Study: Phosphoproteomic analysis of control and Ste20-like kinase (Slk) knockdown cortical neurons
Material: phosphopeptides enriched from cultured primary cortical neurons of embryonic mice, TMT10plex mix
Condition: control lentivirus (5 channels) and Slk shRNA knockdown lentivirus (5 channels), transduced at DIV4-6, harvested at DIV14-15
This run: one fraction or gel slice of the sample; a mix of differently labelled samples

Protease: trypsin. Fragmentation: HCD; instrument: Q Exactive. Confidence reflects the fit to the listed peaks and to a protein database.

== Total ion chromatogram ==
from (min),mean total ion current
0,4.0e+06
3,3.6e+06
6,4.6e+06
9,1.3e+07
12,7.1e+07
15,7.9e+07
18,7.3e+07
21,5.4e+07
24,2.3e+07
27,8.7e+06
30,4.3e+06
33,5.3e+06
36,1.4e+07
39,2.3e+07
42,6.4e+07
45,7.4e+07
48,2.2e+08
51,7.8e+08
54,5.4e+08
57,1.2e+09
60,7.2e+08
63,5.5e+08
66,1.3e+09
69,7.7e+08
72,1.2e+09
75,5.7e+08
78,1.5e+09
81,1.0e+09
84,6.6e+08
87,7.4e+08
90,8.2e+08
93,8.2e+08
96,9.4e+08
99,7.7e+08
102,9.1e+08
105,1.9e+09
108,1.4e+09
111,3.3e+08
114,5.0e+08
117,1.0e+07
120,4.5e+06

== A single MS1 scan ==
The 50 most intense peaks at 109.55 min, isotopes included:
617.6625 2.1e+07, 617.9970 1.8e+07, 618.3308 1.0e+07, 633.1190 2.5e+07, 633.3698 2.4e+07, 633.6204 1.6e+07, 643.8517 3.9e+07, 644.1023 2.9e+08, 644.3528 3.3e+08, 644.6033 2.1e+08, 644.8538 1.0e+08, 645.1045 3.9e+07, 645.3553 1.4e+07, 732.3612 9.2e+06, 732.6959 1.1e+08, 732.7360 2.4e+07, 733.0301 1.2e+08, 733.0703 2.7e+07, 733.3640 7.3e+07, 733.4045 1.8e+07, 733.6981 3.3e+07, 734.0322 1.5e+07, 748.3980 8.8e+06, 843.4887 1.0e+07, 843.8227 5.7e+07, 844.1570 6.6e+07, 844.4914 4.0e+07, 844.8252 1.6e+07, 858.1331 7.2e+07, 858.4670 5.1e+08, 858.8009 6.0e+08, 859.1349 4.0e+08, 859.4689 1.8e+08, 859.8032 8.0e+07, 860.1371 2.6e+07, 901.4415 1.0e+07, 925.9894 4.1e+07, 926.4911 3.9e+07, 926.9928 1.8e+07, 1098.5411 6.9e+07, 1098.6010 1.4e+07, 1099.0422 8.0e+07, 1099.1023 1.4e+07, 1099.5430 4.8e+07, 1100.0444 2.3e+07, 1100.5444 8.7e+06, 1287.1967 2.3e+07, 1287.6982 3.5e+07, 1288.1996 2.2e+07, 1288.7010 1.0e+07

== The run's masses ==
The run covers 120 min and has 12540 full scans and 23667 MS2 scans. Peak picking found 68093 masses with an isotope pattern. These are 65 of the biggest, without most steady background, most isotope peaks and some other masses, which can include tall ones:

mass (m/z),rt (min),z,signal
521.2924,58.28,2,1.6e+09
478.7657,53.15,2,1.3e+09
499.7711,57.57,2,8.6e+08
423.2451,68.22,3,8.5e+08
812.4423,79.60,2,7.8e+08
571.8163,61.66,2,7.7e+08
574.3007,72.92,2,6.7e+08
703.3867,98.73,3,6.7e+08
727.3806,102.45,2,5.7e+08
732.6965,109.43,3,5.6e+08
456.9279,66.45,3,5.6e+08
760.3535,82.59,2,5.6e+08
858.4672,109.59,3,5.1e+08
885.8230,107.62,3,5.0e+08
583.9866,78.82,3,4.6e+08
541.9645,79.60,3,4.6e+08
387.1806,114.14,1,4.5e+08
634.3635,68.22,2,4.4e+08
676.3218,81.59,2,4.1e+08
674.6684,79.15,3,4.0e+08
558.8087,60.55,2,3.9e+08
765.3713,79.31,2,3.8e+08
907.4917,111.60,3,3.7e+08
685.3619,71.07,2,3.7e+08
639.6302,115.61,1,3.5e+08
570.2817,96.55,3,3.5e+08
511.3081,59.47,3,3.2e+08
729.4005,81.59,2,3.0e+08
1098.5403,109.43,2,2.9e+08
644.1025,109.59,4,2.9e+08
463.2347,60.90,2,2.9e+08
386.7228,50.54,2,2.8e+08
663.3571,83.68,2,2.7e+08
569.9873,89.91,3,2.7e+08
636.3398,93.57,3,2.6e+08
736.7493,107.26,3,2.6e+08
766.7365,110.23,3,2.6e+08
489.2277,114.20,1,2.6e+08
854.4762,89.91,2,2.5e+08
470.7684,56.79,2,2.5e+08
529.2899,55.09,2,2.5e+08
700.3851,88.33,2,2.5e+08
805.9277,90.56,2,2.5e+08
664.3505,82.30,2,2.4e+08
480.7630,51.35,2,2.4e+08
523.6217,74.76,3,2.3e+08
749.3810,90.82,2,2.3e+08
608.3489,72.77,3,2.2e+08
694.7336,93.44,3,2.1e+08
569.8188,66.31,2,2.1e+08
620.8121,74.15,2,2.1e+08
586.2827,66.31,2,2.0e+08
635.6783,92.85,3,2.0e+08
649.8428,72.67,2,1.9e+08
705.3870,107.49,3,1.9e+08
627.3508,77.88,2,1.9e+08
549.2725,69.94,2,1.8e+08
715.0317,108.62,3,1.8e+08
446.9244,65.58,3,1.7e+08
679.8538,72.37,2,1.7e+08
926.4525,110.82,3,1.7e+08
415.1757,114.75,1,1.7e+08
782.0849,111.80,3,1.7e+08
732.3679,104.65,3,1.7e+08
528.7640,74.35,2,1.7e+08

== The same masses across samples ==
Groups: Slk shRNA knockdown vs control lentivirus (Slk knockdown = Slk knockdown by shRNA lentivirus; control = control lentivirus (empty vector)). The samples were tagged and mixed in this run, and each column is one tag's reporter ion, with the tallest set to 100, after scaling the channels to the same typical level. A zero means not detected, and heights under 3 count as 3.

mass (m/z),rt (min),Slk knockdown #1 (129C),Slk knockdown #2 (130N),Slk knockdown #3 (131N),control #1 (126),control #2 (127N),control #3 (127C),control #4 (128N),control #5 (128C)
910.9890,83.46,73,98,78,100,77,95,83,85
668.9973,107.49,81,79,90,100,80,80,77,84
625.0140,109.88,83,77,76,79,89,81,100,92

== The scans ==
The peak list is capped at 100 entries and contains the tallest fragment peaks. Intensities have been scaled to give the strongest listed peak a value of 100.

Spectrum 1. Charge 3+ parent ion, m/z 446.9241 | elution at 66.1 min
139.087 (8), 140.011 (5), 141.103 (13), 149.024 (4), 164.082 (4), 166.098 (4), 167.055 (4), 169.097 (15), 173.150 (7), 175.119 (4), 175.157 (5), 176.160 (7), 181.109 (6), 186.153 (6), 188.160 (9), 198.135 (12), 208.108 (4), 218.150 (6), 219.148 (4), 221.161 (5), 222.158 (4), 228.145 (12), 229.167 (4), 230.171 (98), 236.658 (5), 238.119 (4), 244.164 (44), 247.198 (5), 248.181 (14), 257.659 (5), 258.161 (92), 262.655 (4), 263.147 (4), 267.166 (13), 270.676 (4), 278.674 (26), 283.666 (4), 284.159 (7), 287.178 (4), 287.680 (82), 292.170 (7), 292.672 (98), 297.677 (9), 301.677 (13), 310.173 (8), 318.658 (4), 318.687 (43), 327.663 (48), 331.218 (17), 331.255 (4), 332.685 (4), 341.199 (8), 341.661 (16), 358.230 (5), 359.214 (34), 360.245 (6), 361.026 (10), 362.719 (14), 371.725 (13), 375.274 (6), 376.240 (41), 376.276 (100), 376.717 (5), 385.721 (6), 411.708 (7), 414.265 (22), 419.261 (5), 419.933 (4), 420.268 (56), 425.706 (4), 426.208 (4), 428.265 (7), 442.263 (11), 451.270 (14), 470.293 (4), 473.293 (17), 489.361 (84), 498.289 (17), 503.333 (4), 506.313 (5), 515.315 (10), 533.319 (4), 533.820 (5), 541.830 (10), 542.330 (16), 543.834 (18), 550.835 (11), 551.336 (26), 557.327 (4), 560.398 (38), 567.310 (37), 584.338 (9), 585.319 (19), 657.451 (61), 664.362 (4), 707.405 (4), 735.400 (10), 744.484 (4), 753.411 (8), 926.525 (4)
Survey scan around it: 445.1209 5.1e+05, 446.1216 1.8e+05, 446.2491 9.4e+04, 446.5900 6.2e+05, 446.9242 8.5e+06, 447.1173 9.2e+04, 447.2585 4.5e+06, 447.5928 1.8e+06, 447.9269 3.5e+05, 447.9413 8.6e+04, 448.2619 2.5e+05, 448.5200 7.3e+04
First choice: (+229.16)-ERS(+79.97)PALK(+229.16)
ID confidence: 99%
Not ruled out: none in contention
Source protein: Thyroid hormone receptor-associated protein 3 (Thrap3, Q569Z6)
Fragment annotation: {"376.28": "y1", "489.36": "y2", "560.40": "y3", "657.45": "y4", "359.21": "b1", "515.32": "b2", "258.16": "b2 2+", "341.66": "b3 2+", "425.71": "b5 2+", "498.29": "b2-NH3", "584.34": "b3-H3PO4", "292.67": "b3-H3PO4 2+", "341.20": "b4-H3PO4 2+", "376.72": "b5-H3PO4 2+", "331.22": "a1", "414.27": "precursor-H3PO4 3+", "230.17": "cleaved tag", "426.21": "b5 2+ M+1"}

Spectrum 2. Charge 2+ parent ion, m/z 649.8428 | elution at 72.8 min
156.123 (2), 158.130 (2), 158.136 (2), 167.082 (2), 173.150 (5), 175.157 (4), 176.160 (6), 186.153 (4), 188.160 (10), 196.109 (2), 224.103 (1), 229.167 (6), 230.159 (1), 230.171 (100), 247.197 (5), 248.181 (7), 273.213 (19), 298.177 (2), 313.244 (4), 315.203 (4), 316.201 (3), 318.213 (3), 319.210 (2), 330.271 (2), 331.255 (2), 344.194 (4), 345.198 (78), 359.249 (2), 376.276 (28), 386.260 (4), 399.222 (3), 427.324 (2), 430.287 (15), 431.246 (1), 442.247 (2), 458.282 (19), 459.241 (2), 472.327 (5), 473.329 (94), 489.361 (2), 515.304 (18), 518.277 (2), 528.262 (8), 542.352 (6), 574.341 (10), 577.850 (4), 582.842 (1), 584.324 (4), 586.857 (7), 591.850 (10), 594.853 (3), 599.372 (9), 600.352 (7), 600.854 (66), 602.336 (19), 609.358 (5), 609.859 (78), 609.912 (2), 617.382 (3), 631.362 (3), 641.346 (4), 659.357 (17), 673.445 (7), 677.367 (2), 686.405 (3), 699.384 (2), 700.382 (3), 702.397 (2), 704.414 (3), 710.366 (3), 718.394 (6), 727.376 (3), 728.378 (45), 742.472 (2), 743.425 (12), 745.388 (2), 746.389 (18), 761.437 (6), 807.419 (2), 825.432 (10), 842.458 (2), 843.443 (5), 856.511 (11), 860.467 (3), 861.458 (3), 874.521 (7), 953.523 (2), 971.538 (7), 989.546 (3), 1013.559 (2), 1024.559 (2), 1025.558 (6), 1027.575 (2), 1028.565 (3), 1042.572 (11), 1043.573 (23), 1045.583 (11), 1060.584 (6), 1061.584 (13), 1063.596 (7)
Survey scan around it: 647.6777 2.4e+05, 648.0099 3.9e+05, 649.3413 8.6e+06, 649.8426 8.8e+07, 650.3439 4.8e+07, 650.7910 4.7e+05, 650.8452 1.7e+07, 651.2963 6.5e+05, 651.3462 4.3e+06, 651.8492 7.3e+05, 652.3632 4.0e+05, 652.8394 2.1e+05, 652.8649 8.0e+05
First choice: (+229.16)-DNS(+79.97)PSLK(+229.16)
ID confidence: 98%
Not ruled out: none in contention
Source protein: Mismatch repair endonuclease PMS2 (Pms2, P54279) (or a close relative)
Fragment annotation: {"376.28": "y1", "489.36": "y2", "673.45": "y4", "345.20": "b1", "459.24": "b2", "359.25": "y1-NH3", "742.47": "y5-H3PO4", "856.51": "y6-H3PO4", "528.26": "b3-H3PO4", "825.43": "b6-H3PO4", "431.25": "a2", "600.85": "precursor-H3PO4 2+", "298.18": "internal-PSL", "230.17": "cleaved tag"}

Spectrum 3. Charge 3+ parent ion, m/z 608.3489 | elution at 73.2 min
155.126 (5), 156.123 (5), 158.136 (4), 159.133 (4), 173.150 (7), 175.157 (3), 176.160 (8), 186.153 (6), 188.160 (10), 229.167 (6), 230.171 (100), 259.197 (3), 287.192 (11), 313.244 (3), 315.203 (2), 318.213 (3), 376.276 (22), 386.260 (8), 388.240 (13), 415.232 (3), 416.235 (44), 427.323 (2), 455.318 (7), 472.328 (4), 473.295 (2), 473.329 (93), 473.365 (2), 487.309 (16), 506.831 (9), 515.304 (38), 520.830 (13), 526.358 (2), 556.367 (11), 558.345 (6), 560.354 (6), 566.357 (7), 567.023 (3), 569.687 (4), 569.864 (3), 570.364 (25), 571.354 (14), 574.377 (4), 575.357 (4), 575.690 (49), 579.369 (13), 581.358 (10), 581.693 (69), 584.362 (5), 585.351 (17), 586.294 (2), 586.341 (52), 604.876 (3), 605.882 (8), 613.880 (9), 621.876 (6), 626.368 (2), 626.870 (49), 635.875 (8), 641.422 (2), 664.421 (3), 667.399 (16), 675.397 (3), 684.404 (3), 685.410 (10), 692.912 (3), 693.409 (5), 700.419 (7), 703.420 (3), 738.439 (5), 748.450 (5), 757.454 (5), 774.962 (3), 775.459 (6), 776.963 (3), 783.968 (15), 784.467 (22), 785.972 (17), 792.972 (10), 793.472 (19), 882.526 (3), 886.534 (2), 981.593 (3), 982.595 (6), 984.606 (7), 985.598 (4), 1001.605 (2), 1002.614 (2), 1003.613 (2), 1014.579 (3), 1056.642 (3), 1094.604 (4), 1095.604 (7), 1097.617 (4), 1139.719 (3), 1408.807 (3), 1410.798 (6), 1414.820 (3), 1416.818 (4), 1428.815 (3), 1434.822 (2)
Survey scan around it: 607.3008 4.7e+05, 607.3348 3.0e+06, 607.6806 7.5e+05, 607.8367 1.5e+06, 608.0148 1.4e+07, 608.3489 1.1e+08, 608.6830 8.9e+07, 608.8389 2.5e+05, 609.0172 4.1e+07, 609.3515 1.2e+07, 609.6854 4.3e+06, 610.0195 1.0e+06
First choice: (+229.16)-GEVAPK(+229.16)ET(+79.97)PK(+229.16)
ID confidence: 99%
Not ruled out: none in contention
Source protein: MARCKS-related protein (Marcksl1, P28667)
Fragment annotation: {"376.28": "y1", "473.33": "y2", "287.19": "b1", "416.24": "b2", "515.30": "b3", "586.34": "b4", "520.83": "b6 2+", "585.35": "b7 2+", "455.32": "y2-H2O", "556.37": "y3-H3PO4", "685.41": "y4-H3PO4", "1139.72": "y6-H3PO4", "570.36": "y6-H3PO4 2+", "605.88": "y7-H3PO4 2+", "626.87": "b8-H3PO4 2+", "675.40": "b9-H3PO4 2+", "259.20": "a1", "388.24": "a2", "487.31": "a3", "558.35": "a4", "575.69": "precursor-H3PO4 3+", "526.36": "internal-APK(+229.16)", "584.36": "internal-PK(+229.16)E", "230.17": "cleaved tag"}

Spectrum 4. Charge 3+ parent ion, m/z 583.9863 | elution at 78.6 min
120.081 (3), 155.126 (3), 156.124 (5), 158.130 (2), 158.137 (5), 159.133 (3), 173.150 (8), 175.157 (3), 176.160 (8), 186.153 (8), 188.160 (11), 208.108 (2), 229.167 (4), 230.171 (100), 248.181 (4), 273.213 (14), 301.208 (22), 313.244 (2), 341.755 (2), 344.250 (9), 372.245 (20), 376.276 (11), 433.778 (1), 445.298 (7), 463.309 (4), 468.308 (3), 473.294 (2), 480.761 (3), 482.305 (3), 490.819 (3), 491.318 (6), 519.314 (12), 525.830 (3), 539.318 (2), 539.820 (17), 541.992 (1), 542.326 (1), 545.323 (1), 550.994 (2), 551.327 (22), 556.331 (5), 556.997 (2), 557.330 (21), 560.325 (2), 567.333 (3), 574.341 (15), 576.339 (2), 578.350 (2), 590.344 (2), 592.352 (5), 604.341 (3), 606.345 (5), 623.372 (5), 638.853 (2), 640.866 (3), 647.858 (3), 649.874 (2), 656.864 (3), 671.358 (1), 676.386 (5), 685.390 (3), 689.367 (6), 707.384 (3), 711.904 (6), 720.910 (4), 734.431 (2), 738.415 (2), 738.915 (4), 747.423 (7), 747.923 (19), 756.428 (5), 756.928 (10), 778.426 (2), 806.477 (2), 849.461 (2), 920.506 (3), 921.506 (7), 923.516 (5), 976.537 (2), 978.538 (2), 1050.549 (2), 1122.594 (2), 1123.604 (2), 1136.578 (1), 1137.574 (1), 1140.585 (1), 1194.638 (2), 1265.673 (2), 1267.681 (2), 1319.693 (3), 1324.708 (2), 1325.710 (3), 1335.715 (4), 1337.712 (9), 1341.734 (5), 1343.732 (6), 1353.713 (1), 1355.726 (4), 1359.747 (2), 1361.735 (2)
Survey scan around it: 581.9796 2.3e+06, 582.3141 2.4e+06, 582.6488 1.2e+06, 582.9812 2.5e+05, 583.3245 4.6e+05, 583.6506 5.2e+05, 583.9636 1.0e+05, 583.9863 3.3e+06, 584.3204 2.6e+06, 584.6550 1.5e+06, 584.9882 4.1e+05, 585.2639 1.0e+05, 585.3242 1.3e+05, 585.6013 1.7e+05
First choice: (+229.16)-AAFSK(+229.16)DES(+79.97)K(+229.16)
ID confidence: 90%
Not ruled out: (+229.16)-AAFS(+79.97)K(+229.16)DESK(+229.16) - 10%
The doubt is over which residue is modified.
Source protein: Neural cell adhesion molecule 1 (Ncam1, P13595)
Fragment annotation, assuming the first: {"376.28": "y1", "301.21": "b1", "372.25": "b2", "519.31": "b3", "606.35": "b4", "482.31": "b5 2+", "539.82": "b6 2+", "604.34": "b7 2+", "445.30": "y2-H3PO4", "574.34": "y3-H3PO4", "689.37": "y4-H3PO4", "567.33": "y6-H3PO4 2+", "640.87": "y7-H3PO4 2+", "676.39": "y8-H3PO4 2+", "638.85": "b8-H3PO4 2+", "273.21": "a1", "344.25": "a2", "491.32": "a3", "578.35": "a4", "551.33": "precursor-H3PO4 3+", "560.33": "internal-SK(+229.16)D", "120.08": "imm(F)", "230.17": "cleaved tag"}

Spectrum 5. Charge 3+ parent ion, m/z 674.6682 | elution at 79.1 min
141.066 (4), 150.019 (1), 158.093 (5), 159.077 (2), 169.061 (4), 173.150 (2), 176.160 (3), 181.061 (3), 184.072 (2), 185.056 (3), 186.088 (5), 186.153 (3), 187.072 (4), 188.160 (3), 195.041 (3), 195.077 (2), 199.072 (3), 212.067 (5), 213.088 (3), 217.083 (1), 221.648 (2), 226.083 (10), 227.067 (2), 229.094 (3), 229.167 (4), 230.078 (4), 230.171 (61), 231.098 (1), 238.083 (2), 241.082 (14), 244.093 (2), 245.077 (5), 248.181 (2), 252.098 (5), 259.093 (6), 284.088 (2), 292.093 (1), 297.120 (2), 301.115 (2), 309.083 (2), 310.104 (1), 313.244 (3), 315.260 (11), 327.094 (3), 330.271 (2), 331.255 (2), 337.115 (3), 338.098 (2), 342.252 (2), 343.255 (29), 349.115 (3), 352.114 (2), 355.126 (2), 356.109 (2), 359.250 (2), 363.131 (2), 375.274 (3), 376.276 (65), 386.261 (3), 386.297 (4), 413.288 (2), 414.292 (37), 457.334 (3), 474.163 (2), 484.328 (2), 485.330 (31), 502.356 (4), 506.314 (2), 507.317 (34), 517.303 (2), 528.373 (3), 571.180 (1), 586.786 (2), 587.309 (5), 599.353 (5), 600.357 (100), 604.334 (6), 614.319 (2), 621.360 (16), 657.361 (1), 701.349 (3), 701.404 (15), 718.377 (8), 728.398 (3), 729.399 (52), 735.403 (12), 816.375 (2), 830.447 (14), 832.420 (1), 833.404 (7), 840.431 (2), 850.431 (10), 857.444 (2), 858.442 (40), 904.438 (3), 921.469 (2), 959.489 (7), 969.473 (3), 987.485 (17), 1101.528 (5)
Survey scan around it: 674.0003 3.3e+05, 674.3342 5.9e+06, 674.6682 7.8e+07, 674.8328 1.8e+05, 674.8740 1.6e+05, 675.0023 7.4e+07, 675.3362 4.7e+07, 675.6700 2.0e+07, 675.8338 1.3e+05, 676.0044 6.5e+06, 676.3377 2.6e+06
First choice: (+229.16)-LAADEEENADNNMK(+229.16)
ID confidence: 99%
Not ruled out: none in contention
Source protein: Transferrin receptor protein 1 (Tfrc, Q62351)
Fragment annotation: {"376.28": "y1", "507.32": "y2", "621.36": "y3", "735.40": "y4", "850.43": "y5", "921.47": "y6", "343.26": "b1", "414.29": "b2", "485.33": "b3", "600.36": "b4", "729.40": "b5", "858.44": "b6", "987.49": "b7", "1101.53": "b8", "359.25": "y1-NH3", "604.33": "y3-NH3", "718.38": "y4-NH3", "832.42": "y5-H2O", "833.40": "y5-NH3", "904.44": "y6-NH3", "840.43": "b6-H2O", "969.47": "b7-H2O", "315.26": "a1", "386.30": "a2", "457.33": "a3", "701.40": "a5", "830.45": "a6", "959.49": "a7", "158.09": "internal-NA-CO", "159.08": "internal-AD-CO", "186.09": "internal-NA", "187.07": "internal-AD", "217.08": "internal-DE-CO", "226.08": "internal-EN-H2O", "227.07": "internal-DE-H2O", "229.09": "internal-NN", "230.08": "internal-DN", "231.10": "internal-EE-CO", "241.08": "internal-EE-H2O", "244.09": "internal-EN", "245.08": "internal-DE", "259.09": "internal-EE", "301.12": "internal-NAD", "230.17": "cleaved tag"}

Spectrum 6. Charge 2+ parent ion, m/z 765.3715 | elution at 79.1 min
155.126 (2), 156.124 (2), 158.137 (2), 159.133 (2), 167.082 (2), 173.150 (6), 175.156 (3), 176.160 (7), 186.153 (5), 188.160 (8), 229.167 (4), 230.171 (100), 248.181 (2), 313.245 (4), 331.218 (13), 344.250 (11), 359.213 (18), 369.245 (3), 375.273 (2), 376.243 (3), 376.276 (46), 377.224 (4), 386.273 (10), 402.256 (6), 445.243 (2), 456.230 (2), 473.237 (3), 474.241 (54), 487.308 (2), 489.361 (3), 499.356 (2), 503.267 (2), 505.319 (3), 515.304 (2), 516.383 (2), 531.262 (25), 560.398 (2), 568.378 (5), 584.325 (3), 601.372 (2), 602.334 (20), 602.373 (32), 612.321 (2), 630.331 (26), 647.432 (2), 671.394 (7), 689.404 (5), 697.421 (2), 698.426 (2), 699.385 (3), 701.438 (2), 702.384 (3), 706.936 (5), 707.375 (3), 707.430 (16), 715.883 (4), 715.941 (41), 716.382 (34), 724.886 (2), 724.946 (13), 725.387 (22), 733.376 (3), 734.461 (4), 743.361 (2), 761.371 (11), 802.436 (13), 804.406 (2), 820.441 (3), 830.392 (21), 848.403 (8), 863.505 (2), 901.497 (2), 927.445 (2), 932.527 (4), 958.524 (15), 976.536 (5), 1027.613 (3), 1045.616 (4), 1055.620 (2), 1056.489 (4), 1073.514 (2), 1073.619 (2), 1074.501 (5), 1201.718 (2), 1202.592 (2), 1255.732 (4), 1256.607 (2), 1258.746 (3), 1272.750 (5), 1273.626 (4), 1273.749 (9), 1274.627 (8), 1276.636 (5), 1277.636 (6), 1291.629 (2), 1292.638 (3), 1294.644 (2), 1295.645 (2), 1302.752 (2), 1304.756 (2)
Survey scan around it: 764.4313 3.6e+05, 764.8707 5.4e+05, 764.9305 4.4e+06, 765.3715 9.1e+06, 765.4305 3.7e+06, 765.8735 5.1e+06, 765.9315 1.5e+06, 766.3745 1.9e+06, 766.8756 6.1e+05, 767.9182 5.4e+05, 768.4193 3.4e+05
First choice: (+229.16)-EDGVMS(+79.97)PEK(+229.16)
ID confidence: 99%
Not ruled out: none in contention
Source protein: Reticulon-4 (Rtn4, Q99P72)
Fragment annotation: {"376.28": "y1", "505.32": "y2", "602.37": "y3", "359.21": "b1", "474.24": "b2", "531.26": "b3", "630.33": "b4", "761.37": "b5", "487.31": "y2-H2O", "671.39": "y4-H3PO4", "802.44": "y5-H3PO4", "901.50": "y6-H3PO4", "958.52": "y7-H3PO4", "456.23": "b2-H2O", "612.32": "b4-H2O", "743.36": "b5-H2O", "830.39": "b6-H3PO4", "927.45": "b7-H3PO4", "331.22": "a1", "503.27": "a3", "602.33": "a4", "733.38": "a5", "716.38": "precursor-H3PO4 2+", "230.17": "cleaved tag"}

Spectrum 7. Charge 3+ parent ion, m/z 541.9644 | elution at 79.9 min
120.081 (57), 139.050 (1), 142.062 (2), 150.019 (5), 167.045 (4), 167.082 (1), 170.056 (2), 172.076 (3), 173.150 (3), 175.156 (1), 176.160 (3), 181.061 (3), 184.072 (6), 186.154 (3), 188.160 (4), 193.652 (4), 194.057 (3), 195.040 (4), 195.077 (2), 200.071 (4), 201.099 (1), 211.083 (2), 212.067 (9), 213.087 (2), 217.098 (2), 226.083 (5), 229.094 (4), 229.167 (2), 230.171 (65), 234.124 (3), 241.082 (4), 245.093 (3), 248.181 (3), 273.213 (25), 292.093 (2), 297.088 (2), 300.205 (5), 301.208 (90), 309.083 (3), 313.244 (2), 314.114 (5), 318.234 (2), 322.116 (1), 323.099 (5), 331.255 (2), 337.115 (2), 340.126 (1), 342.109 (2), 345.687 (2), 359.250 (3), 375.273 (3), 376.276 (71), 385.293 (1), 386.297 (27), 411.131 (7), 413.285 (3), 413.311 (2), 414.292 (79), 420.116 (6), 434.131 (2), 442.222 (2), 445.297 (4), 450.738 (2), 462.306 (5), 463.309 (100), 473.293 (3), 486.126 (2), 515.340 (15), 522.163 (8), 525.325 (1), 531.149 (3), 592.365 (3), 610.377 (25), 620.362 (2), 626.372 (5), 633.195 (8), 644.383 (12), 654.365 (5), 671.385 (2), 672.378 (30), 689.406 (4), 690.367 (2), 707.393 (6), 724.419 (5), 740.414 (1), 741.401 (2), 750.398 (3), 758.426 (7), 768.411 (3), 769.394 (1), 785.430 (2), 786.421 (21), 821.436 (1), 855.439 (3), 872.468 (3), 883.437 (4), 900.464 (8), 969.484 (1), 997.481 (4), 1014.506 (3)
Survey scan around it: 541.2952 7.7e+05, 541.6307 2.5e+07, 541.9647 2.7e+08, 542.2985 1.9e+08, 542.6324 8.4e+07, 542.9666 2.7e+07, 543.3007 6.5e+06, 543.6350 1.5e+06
First choice: (+229.16)-AIEENNNFSK(+229.16)
ID confidence: 70%
Not ruled out: (+229.16)-ALEENNNFSK(+229.16) - 25%
The I/L forms fit the peaks equally well.
Source protein: Stathmin (Stmn1, P54227) (or a close relative)
Fragment annotation, assuming the first: {"376.28": "y1", "463.31": "y2", "610.38": "y3", "724.42": "y4", "301.21": "b1", "414.29": "b2", "672.38": "b4", "786.42": "b5", "900.46": "b6", "1014.51": "b7", "359.25": "y1-NH3", "445.30": "y2-H2O", "592.37": "y3-H2O", "707.39": "y4-NH3", "821.44": "y5-NH3", "525.33": "b3-H2O", "654.37": "b4-H2O", "768.41": "b5-H2O", "769.39": "b5-NH3", "883.44": "b6-NH3", "997.48": "b7-NH3", "273.21": "a1", "386.30": "a2", "515.34": "a3", "644.38": "a4", "758.43": "a5", "872.47": "a6", "201.10": "internal-NN-CO", "229.09": "internal-NN", "120.08": "imm(F)", "230.17": "cleaved tag"}

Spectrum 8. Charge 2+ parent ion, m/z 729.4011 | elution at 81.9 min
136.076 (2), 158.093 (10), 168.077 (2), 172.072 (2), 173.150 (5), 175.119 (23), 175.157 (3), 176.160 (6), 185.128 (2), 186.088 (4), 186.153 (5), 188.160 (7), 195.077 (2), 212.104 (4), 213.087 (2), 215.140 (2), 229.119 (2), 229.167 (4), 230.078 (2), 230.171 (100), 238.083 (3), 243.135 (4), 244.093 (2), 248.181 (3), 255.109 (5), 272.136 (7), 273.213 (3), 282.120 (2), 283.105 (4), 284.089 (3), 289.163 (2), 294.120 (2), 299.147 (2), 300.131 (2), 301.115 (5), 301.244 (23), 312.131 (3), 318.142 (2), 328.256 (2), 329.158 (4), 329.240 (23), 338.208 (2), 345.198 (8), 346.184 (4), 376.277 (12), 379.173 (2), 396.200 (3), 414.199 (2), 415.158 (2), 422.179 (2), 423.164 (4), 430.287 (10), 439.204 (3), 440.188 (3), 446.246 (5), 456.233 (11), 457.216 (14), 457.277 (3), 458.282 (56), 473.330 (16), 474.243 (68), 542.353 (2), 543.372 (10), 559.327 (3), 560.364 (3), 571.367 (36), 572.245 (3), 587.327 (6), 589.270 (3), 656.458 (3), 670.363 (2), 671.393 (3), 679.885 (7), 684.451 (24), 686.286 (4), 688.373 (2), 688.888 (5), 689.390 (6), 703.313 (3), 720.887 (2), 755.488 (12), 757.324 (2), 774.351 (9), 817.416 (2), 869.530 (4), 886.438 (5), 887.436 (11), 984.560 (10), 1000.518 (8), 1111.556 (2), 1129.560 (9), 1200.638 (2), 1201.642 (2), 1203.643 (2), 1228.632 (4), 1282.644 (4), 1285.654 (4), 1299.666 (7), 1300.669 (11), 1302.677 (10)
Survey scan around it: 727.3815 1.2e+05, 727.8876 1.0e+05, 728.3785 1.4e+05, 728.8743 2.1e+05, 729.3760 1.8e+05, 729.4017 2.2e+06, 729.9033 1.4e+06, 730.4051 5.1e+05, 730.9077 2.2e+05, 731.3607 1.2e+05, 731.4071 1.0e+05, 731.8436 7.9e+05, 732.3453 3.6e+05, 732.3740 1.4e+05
First choice: (+229.16)-VEIIANDQGNR
ID confidence: 99%
Not ruled out: none in contention
Source protein: Heat shock cognate 71 kDa protein (Hspa8, P63017) (or a close relative)
Fragment annotation: {"175.12": "y1", "289.16": "y2", "346.18": "y3", "474.24": "y4", "589.27": "y5", "703.31": "y6", "774.35": "y7", "887.44": "y8", "1000.52": "y9", "1129.56": "y10", "329.24": "b1", "458.28": "b2", "571.37": "b3", "684.45": "b4", "755.49": "b5", "869.53": "b6", "984.56": "b7", "158.09": "y1-NH3", "272.14": "y2-NH3", "329.16": "y3-NH3", "456.23": "y4-H2O", "457.22": "y4-NH3", "572.25": "y5-NH3", "686.29": "y6-NH3", "757.32": "y7-NH3", "1111.56": "y10-H2O", "301.24": "a1", "430.29": "a2", "543.37": "a3", "656.46": "a4", "720.89": "precursor-NH3 2+", "172.07": "internal-GN", "185.13": "internal-IA", "186.09": "internal-AN", "215.14": "internal-EI-CO", "230.08": "internal-ND", "243.14": "internal-EI", "244.09": "internal-DQ", "300.13": "internal-QGN", "301.12": "internal-AND", "414.20": "internal-IAND", "415.16": "internal-NDQG", "230.17": "cleaved tag"}

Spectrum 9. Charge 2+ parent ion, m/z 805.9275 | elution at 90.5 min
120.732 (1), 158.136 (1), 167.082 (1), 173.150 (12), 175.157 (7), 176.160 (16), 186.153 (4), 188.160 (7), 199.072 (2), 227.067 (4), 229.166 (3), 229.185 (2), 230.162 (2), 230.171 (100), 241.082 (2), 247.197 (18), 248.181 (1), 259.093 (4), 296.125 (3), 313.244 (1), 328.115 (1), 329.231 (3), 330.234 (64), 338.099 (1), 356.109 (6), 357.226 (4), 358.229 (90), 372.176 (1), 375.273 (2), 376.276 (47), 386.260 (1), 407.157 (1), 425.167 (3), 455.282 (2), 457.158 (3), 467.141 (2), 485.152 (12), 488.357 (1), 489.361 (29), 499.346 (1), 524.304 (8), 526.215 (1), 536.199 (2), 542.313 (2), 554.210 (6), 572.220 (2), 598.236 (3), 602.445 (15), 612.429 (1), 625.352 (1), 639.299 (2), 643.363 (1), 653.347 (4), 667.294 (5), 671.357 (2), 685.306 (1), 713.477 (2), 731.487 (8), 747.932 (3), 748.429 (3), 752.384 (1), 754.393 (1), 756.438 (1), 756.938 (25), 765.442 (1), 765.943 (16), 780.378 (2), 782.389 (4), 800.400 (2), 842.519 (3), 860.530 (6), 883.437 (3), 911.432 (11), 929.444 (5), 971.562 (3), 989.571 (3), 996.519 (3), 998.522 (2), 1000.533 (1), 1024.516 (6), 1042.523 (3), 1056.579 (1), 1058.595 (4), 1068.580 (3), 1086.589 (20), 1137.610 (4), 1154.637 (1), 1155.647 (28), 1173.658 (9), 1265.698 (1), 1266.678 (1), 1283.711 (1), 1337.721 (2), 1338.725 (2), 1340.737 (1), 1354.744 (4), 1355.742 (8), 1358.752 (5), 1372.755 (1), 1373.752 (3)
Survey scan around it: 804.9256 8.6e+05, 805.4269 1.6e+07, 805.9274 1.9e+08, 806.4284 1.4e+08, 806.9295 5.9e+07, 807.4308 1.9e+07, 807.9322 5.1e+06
First choice: (+229.16)-QPS(+79.97)EEEIIK(+229.16)
ID confidence: 99%
Not ruled out: none in contention
Source protein: Astrocytic phosphoprotein PEA-15 (Pea15, Q62048)
Fragment annotation: {"376.28": "y1", "489.36": "y2", "602.45": "y3", "731.49": "y4", "860.53": "y5", "989.57": "y6", "358.23": "b1", "455.28": "b2", "713.48": "y4-H2O", "842.52": "y5-H2O", "971.56": "y6-H2O", "1058.60": "y7-H3PO4", "1155.65": "y8-H3PO4", "524.30": "b3-H3PO4", "653.35": "b4-H3PO4", "782.39": "b5-H3PO4", "911.43": "b6-H3PO4", "1024.52": "b7-H3PO4", "1137.61": "b8-H3PO4", "330.23": "a1", "756.94": "precursor-H3PO4 2+", "241.08": "internal-EE-H2O", "259.09": "internal-EE", "372.18": "internal-EEI", "230.17": "cleaved tag"}

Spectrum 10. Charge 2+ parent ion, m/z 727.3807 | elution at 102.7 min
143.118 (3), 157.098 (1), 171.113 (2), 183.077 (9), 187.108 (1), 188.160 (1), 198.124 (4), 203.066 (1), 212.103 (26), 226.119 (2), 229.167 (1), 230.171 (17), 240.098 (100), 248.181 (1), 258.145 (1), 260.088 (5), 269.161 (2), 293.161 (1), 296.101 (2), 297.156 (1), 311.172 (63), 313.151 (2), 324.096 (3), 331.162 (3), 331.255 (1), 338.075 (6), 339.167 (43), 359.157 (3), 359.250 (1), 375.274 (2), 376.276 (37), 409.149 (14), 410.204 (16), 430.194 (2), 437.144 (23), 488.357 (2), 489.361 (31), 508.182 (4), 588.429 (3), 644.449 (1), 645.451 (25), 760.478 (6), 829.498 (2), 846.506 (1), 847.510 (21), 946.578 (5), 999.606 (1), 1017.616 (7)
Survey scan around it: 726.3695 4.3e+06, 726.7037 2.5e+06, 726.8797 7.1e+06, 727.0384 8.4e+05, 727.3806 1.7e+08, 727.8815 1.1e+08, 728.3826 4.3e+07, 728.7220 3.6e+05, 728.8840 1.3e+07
First choice: (+42.01)-AS(+79.97)GVAVSDGVIK(+229.16)
ID confidence: 99%
Not ruled out: none in contention
Source protein: Cofilin-1 (Cfl1, P18760)
Fragment annotation: {"376.28": "y1", "489.36": "y2", "588.43": "y3", "645.45": "y4", "760.48": "y5", "847.51": "y6", "946.58": "y7", "1017.62": "y8", "338.08": "b3", "437.14": "b4", "508.18": "b5", "359.25": "y1-NH3", "829.50": "y6-H2O", "999.61": "y8-H2O", "183.08": "b2-H3PO4", "240.10": "b3-H3PO4", "339.17": "b4-H3PO4", "410.20": "b5-H3PO4", "409.15": "a4", "143.12": "internal-VA-CO", "157.10": "internal-GV", "171.11": "internal-VA", "187.11": "internal-VS", "203.07": "internal-SD", "258.15": "internal-AVS", "260.09": "internal-SDG", "324.10": "internal-S(+79.97)GV", "359.16": "internal-VSDG", "230.17": "cleaved tag"}

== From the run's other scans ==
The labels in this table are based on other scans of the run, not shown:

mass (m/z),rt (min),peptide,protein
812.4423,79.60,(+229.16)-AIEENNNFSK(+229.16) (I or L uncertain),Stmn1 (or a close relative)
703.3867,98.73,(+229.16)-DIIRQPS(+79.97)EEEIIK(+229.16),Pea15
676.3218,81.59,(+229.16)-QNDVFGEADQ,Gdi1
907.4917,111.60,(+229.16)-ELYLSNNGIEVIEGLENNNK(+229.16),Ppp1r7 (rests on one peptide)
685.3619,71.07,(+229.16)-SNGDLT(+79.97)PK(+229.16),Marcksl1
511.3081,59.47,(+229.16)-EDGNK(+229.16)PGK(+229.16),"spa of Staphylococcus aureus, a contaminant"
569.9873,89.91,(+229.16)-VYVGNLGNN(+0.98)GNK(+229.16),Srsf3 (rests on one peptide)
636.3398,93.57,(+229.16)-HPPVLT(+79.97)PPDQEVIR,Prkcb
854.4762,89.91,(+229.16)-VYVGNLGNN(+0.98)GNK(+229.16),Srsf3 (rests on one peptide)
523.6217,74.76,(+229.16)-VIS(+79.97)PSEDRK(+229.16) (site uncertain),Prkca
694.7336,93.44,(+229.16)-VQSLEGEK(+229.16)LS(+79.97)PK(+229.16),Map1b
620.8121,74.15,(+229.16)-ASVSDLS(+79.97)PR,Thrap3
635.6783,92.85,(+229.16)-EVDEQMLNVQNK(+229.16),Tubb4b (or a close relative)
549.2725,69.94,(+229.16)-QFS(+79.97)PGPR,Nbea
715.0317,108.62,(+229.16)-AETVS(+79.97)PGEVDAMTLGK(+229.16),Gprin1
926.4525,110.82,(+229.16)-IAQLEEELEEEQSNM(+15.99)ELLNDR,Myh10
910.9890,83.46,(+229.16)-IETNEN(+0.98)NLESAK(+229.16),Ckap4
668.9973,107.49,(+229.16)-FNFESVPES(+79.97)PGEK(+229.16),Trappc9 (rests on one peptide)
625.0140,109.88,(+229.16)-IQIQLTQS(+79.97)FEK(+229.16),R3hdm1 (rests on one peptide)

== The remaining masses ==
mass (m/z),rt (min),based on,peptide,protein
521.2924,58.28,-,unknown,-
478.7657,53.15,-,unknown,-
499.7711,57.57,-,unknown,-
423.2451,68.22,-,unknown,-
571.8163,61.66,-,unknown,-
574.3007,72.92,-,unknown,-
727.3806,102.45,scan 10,(+42.01)-AS(+79.97)GVAVSDGVIK(+229.16),Cfl1
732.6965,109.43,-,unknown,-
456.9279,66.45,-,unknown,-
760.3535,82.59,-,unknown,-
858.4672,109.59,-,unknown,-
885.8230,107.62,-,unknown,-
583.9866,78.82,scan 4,(+229.16)-AAFSK(+229.16)DES(+79.97)K(+229.16) (site uncertain),Ncam1
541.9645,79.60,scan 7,(+229.16)-AIEENNNFSK(+229.16) (I or L uncertain),Stmn1 (or a close relative)
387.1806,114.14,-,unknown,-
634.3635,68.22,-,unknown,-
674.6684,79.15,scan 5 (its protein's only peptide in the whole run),(+229.16)-LAADEEENADNNMK(+229.16),Tfrc (rests on one peptide)
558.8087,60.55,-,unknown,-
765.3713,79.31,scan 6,(+229.16)-EDGVMS(+79.97)PEK(+229.16),Rtn4
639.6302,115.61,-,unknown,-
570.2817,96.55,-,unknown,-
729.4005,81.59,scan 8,(+229.16)-VEIIANDQGNR,Hspa8 (or a close relative)
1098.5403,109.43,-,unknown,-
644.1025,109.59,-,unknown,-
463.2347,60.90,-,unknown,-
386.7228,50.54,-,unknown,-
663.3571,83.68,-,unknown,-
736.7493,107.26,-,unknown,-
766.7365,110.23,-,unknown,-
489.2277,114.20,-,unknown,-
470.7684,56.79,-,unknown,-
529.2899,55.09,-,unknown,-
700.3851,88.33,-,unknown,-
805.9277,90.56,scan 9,(+229.16)-QPS(+79.97)EEEIIK(+229.16),Pea15
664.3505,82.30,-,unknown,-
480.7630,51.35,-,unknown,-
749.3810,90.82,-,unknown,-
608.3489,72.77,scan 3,(+229.16)-GEVAPK(+229.16)ET(+79.97)PK(+229.16),Marcksl1
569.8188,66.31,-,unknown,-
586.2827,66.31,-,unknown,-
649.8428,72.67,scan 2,(+229.16)-DNS(+79.97)PSLK(+229.16),Pms2 (or a close relative)
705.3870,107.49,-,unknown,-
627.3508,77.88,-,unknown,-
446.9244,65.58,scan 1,(+229.16)-ERS(+79.97)PALK(+229.16),Thrap3
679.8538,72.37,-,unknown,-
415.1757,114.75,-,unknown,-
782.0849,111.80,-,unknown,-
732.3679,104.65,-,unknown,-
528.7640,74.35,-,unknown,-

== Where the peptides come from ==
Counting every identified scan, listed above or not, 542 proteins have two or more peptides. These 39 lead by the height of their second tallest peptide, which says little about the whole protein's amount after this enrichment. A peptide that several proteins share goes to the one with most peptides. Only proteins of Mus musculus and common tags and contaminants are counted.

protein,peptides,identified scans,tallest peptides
"Stathmin (Stmn1, P54227)",12,83,7.8e+08 6.9e+08 1.1e+08
"Astrocytic phosphoprotein PEA-15 (Pea15, Q62048)",3,14,6.7e+08 2.5e+08 1.7e+06
"MARCKS-related protein (Marcksl1, P28667)",3,29,3.7e+08 2.2e+08 2.3e+06
"Thyroid hormone receptor-associated protein 3 (Thrap3, Q569Z6)",7,34,2.1e+08 1.7e+08 4.8e+07
"Immunoglobulin G-binding protein A (spa, P38507, Staphylococcus aureus), a common contaminant",13,43,3.2e+08 1.6e+08 1.2e+08
"Microtubule-associated protein 1B (Map1b, P14873)",20,70,2.1e+08 1.1e+08 2.2e+07
"Tubulin beta-4B chain (Tubb4b, P68372)",7,37,2.0e+08 9.0e+07 5.2e+07
"Bcl-2-associated transcription factor 1 (Bclaf1, Q8K019)",6,18,9.5e+07 5.7e+07 1.1e+07
"Liprin-alpha-3 (Ppfia3, P60469)",3,13,6.7e+07 5.7e+07 1.0e+06
"Stathmin-3 (Stmn3, O70166)",3,12,8.5e+07 5.3e+07 1.4e+06
"Neuron navigator 1 (Nav1, Q8CH77)",9,43,9.9e+07 4.8e+07 1.7e+07
"Tubulin alpha-1A chain (Tuba1a, P68369) (or a close relative)",12,24,4.9e+07 4.6e+07 3.7e+07
"Neurobeachin (Nbea, Q9EPN1)",4,8,1.8e+08 4.4e+07 9.1e+05
"SH3-containing GRB2-like protein 3-interacting protein 1 (Sgip1, Q8VD37)",6,20,9.9e+07 3.8e+07 9.7e+06
"Voltage-dependent R-type calcium channel subunit alpha-1E (Cacna1e, Q61290)",5,17,7.2e+07 3.0e+07 3.6e+06
"Kinesin light chain 2 (Klc2, O88448)",4,11,1.5e+08 3.0e+07 0
"Rho guanine nucleotide exchange factor 7 (Arhgef7, Q9ES28)",4,21,5.4e+07 2.7e+07 2.5e+07
"Protein kinase C (Prkca, Q4VA93)",4,12,2.3e+08 2.5e+07 2.9e+05
"G protein-regulated inducer of neurite outgrowth 1 (Gprin1, Q3UNH4)",5,19,1.8e+08 2.4e+07 9.1e+06
"Heat shock protein HSP 90-alpha (Hsp90aa1, P07901)",6,11,4.5e+07 2.4e+07 8.0e+06
"Ankyrin-2 (Ank2, Q8C8R3)",19,48,2.2e+07 2.2e+07 1.8e+07
"Voltage-dependent N-type calcium channel subunit alpha-1B (Cacna1b, O55017)",7,19,3.8e+07 2.2e+07 1.2e+07
"Kinesin-like protein KIF1A (Kif1a, P33173)",7,11,3.2e+07 2.1e+07 1.1e+07
"Sorbin and SH3 domain-containing protein 2 (Sorbs2, Q3UTJ2)",6,8,3.8e+07 2.1e+07 0
"Isoform Beta-II of Protein kinase C beta type (Prkcb, P68404-2)",5,37,2.6e+08 1.9e+07 5.4e+06
"RNA-binding protein 14 (Rbm14, Q8C2Q3)",2,11,4.2e+07 1.9e+07
"Protein piccolo (Pclo, Q9QYX7)",8,19,2.2e+07 1.8e+07 1.1e+07
"Glutamate receptor 2 (Gria2, P23819)",4,7,7.9e+07 1.8e+07 1.4e+06
"Actin, cytoplasmic 1 (Actb, P60710)",4,8,2.4e+07 1.7e+07 3.5e+06
"A-kinase anchor protein 5 (Akap5, D3YVF0)",3,12,7.1e+07 1.5e+07 6.8e+05
"Neural cell adhesion molecule 1 (Ncam1, P13595)",12,63,4.6e+08 1.4e+07 1.2e+07
"Phospholipid phosphatase-related protein type 3 (Plppr3, Q7TPB0)",6,12,1.4e+08 1.4e+07 4.7e+06
"Microtubule-associated protein 4 (Map4, P27546)",6,12,1.2e+08 1.4e+07 6.1e+06
"Neurofibromin (Nf1, Q04690)",4,9,2.0e+07 1.4e+07 0
"PEX5-related protein (Pex5l, Q8C437)",3,7,2.7e+07 1.4e+07 1.2e+06
"SRC kinase signaling inhibitor 1 (Srcin1, Q9QWI6)",5,10,9.0e+07 1.3e+07 4.7e+06
"Cyclin-dependent kinase-like 5 (Cdkl5, Q3UTQ8)",3,8,4.2e+07 1.3e+07 0
"480-kDa ankyrinG (Ank3, W6PPR4)",10,17,4.7e+07 1.1e+07 3.4e+06
"FERM domain-containing protein 4A (Frmd4a, Q8BIE6)",7,15,3.8e+07 1.1e+07 1.6e+06

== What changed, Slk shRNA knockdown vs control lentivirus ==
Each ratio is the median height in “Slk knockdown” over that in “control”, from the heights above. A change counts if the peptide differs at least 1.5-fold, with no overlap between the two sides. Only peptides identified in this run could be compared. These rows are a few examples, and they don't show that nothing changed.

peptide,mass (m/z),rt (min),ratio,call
"(+229.16)-FNFESVPES(+79.97)PGEK(+229.16) of Trafficking protein particle complex subunit 9 (Trappc9, Q3U0M1)",668.9973,107.49,1,no clear difference
"(+229.16)-IETNEN(+0.98)NLESAK(+229.16) of Cytoskeleton-associated protein 4 (Ckap4, Q8BMK4)",910.9890,83.46,0.92,no clear difference
"(+229.16)-IQIQLTQS(+79.97)FEK(+229.16) of R3H domain containing 1 (R3hdm1, E9Q9Q2)",625.0140,109.88,0.87,no clear difference

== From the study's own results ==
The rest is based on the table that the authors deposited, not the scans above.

Phosphorylation sites in cultured mouse cortical neurons after Slk shRNA knockdown versus control lentivirus

Primary cortical neurons from embryonic mouse cortex were grown in culture and transduced with a lentivirus that expresses either a short hairpin RNA against Ste20-like kinase (Slk) or an empty control vector. Slk is a serine/threonine kinase of the germinal-centre family that shapes the cytoskeleton and, in neurons, guides dendrite growth and the stability of inhibitory synapses. Whole-cell lysates were digested, labelled with isobaric tags, enriched for phosphopeptides and compared between the two conditions.

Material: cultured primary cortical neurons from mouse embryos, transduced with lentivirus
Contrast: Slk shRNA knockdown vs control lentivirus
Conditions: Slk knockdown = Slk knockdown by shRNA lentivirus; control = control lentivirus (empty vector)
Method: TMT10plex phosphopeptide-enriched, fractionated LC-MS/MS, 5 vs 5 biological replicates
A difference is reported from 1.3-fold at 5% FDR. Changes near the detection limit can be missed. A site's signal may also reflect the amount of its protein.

Of 14001 phosphorylation sites tested, none was higher and 12 lower in “Slk knockdown” than in “control”.

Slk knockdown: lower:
gene,residue,accession,protein,fold change,consistent replicates
Spata20,S756,Q80YT5,Spermatogenesis-associated protein 20,2.6×,5/5
Slk,T554,O54988,STE20-like serine/threonine-protein kinase,2.4×,5/5
Slk,S666,O54988,STE20-like serine/threonine-protein kinase,1.9×,5/5
Rpl17,S5,Q9CPR4,Large ribosomal subunit protein uL22,1.7×,5/5
Cdk1,T14,P11440,Cyclin-dependent kinase 1,1.7×,5/5
Igf2bp1,S181,O88477,Insulin-like growth factor 2 mRNA-binding protein 1,1.6×,5/5
Peak1,S716,Q69Z38,Inactive tyrosine-protein kinase PEAK1,1.4×,5/5
Ildr2,S638,B5TVM2,Immunoglobulin-like domain-containing receptor 2,1.4×,5/5
Peak1,S1206,Q69Z38,Inactive tyrosine-protein kinase PEAK1,1.4×,5/5
Peak1,S569,Q69Z38,Inactive tyrosine-protein kinase PEAK1,1.4×,5/5
Ctps1,S575,P70698,CTP synthase 1,1.4×,5/5
Dido1,T1206,Q8C9B9,Death-inducer obliterator 1,1.3×,5/5

Two phosphosites on Slk itself, T554 and S666, are among the most reduced, as expected when the kinase's own protein level falls; site levels here are not corrected for protein abundance. Three sites on the pseudokinase PEAK1 fall together, as does the inhibitory T14 site of Cdk1. The study reports four independent replicates, so the five samples per condition are not all independent cultures.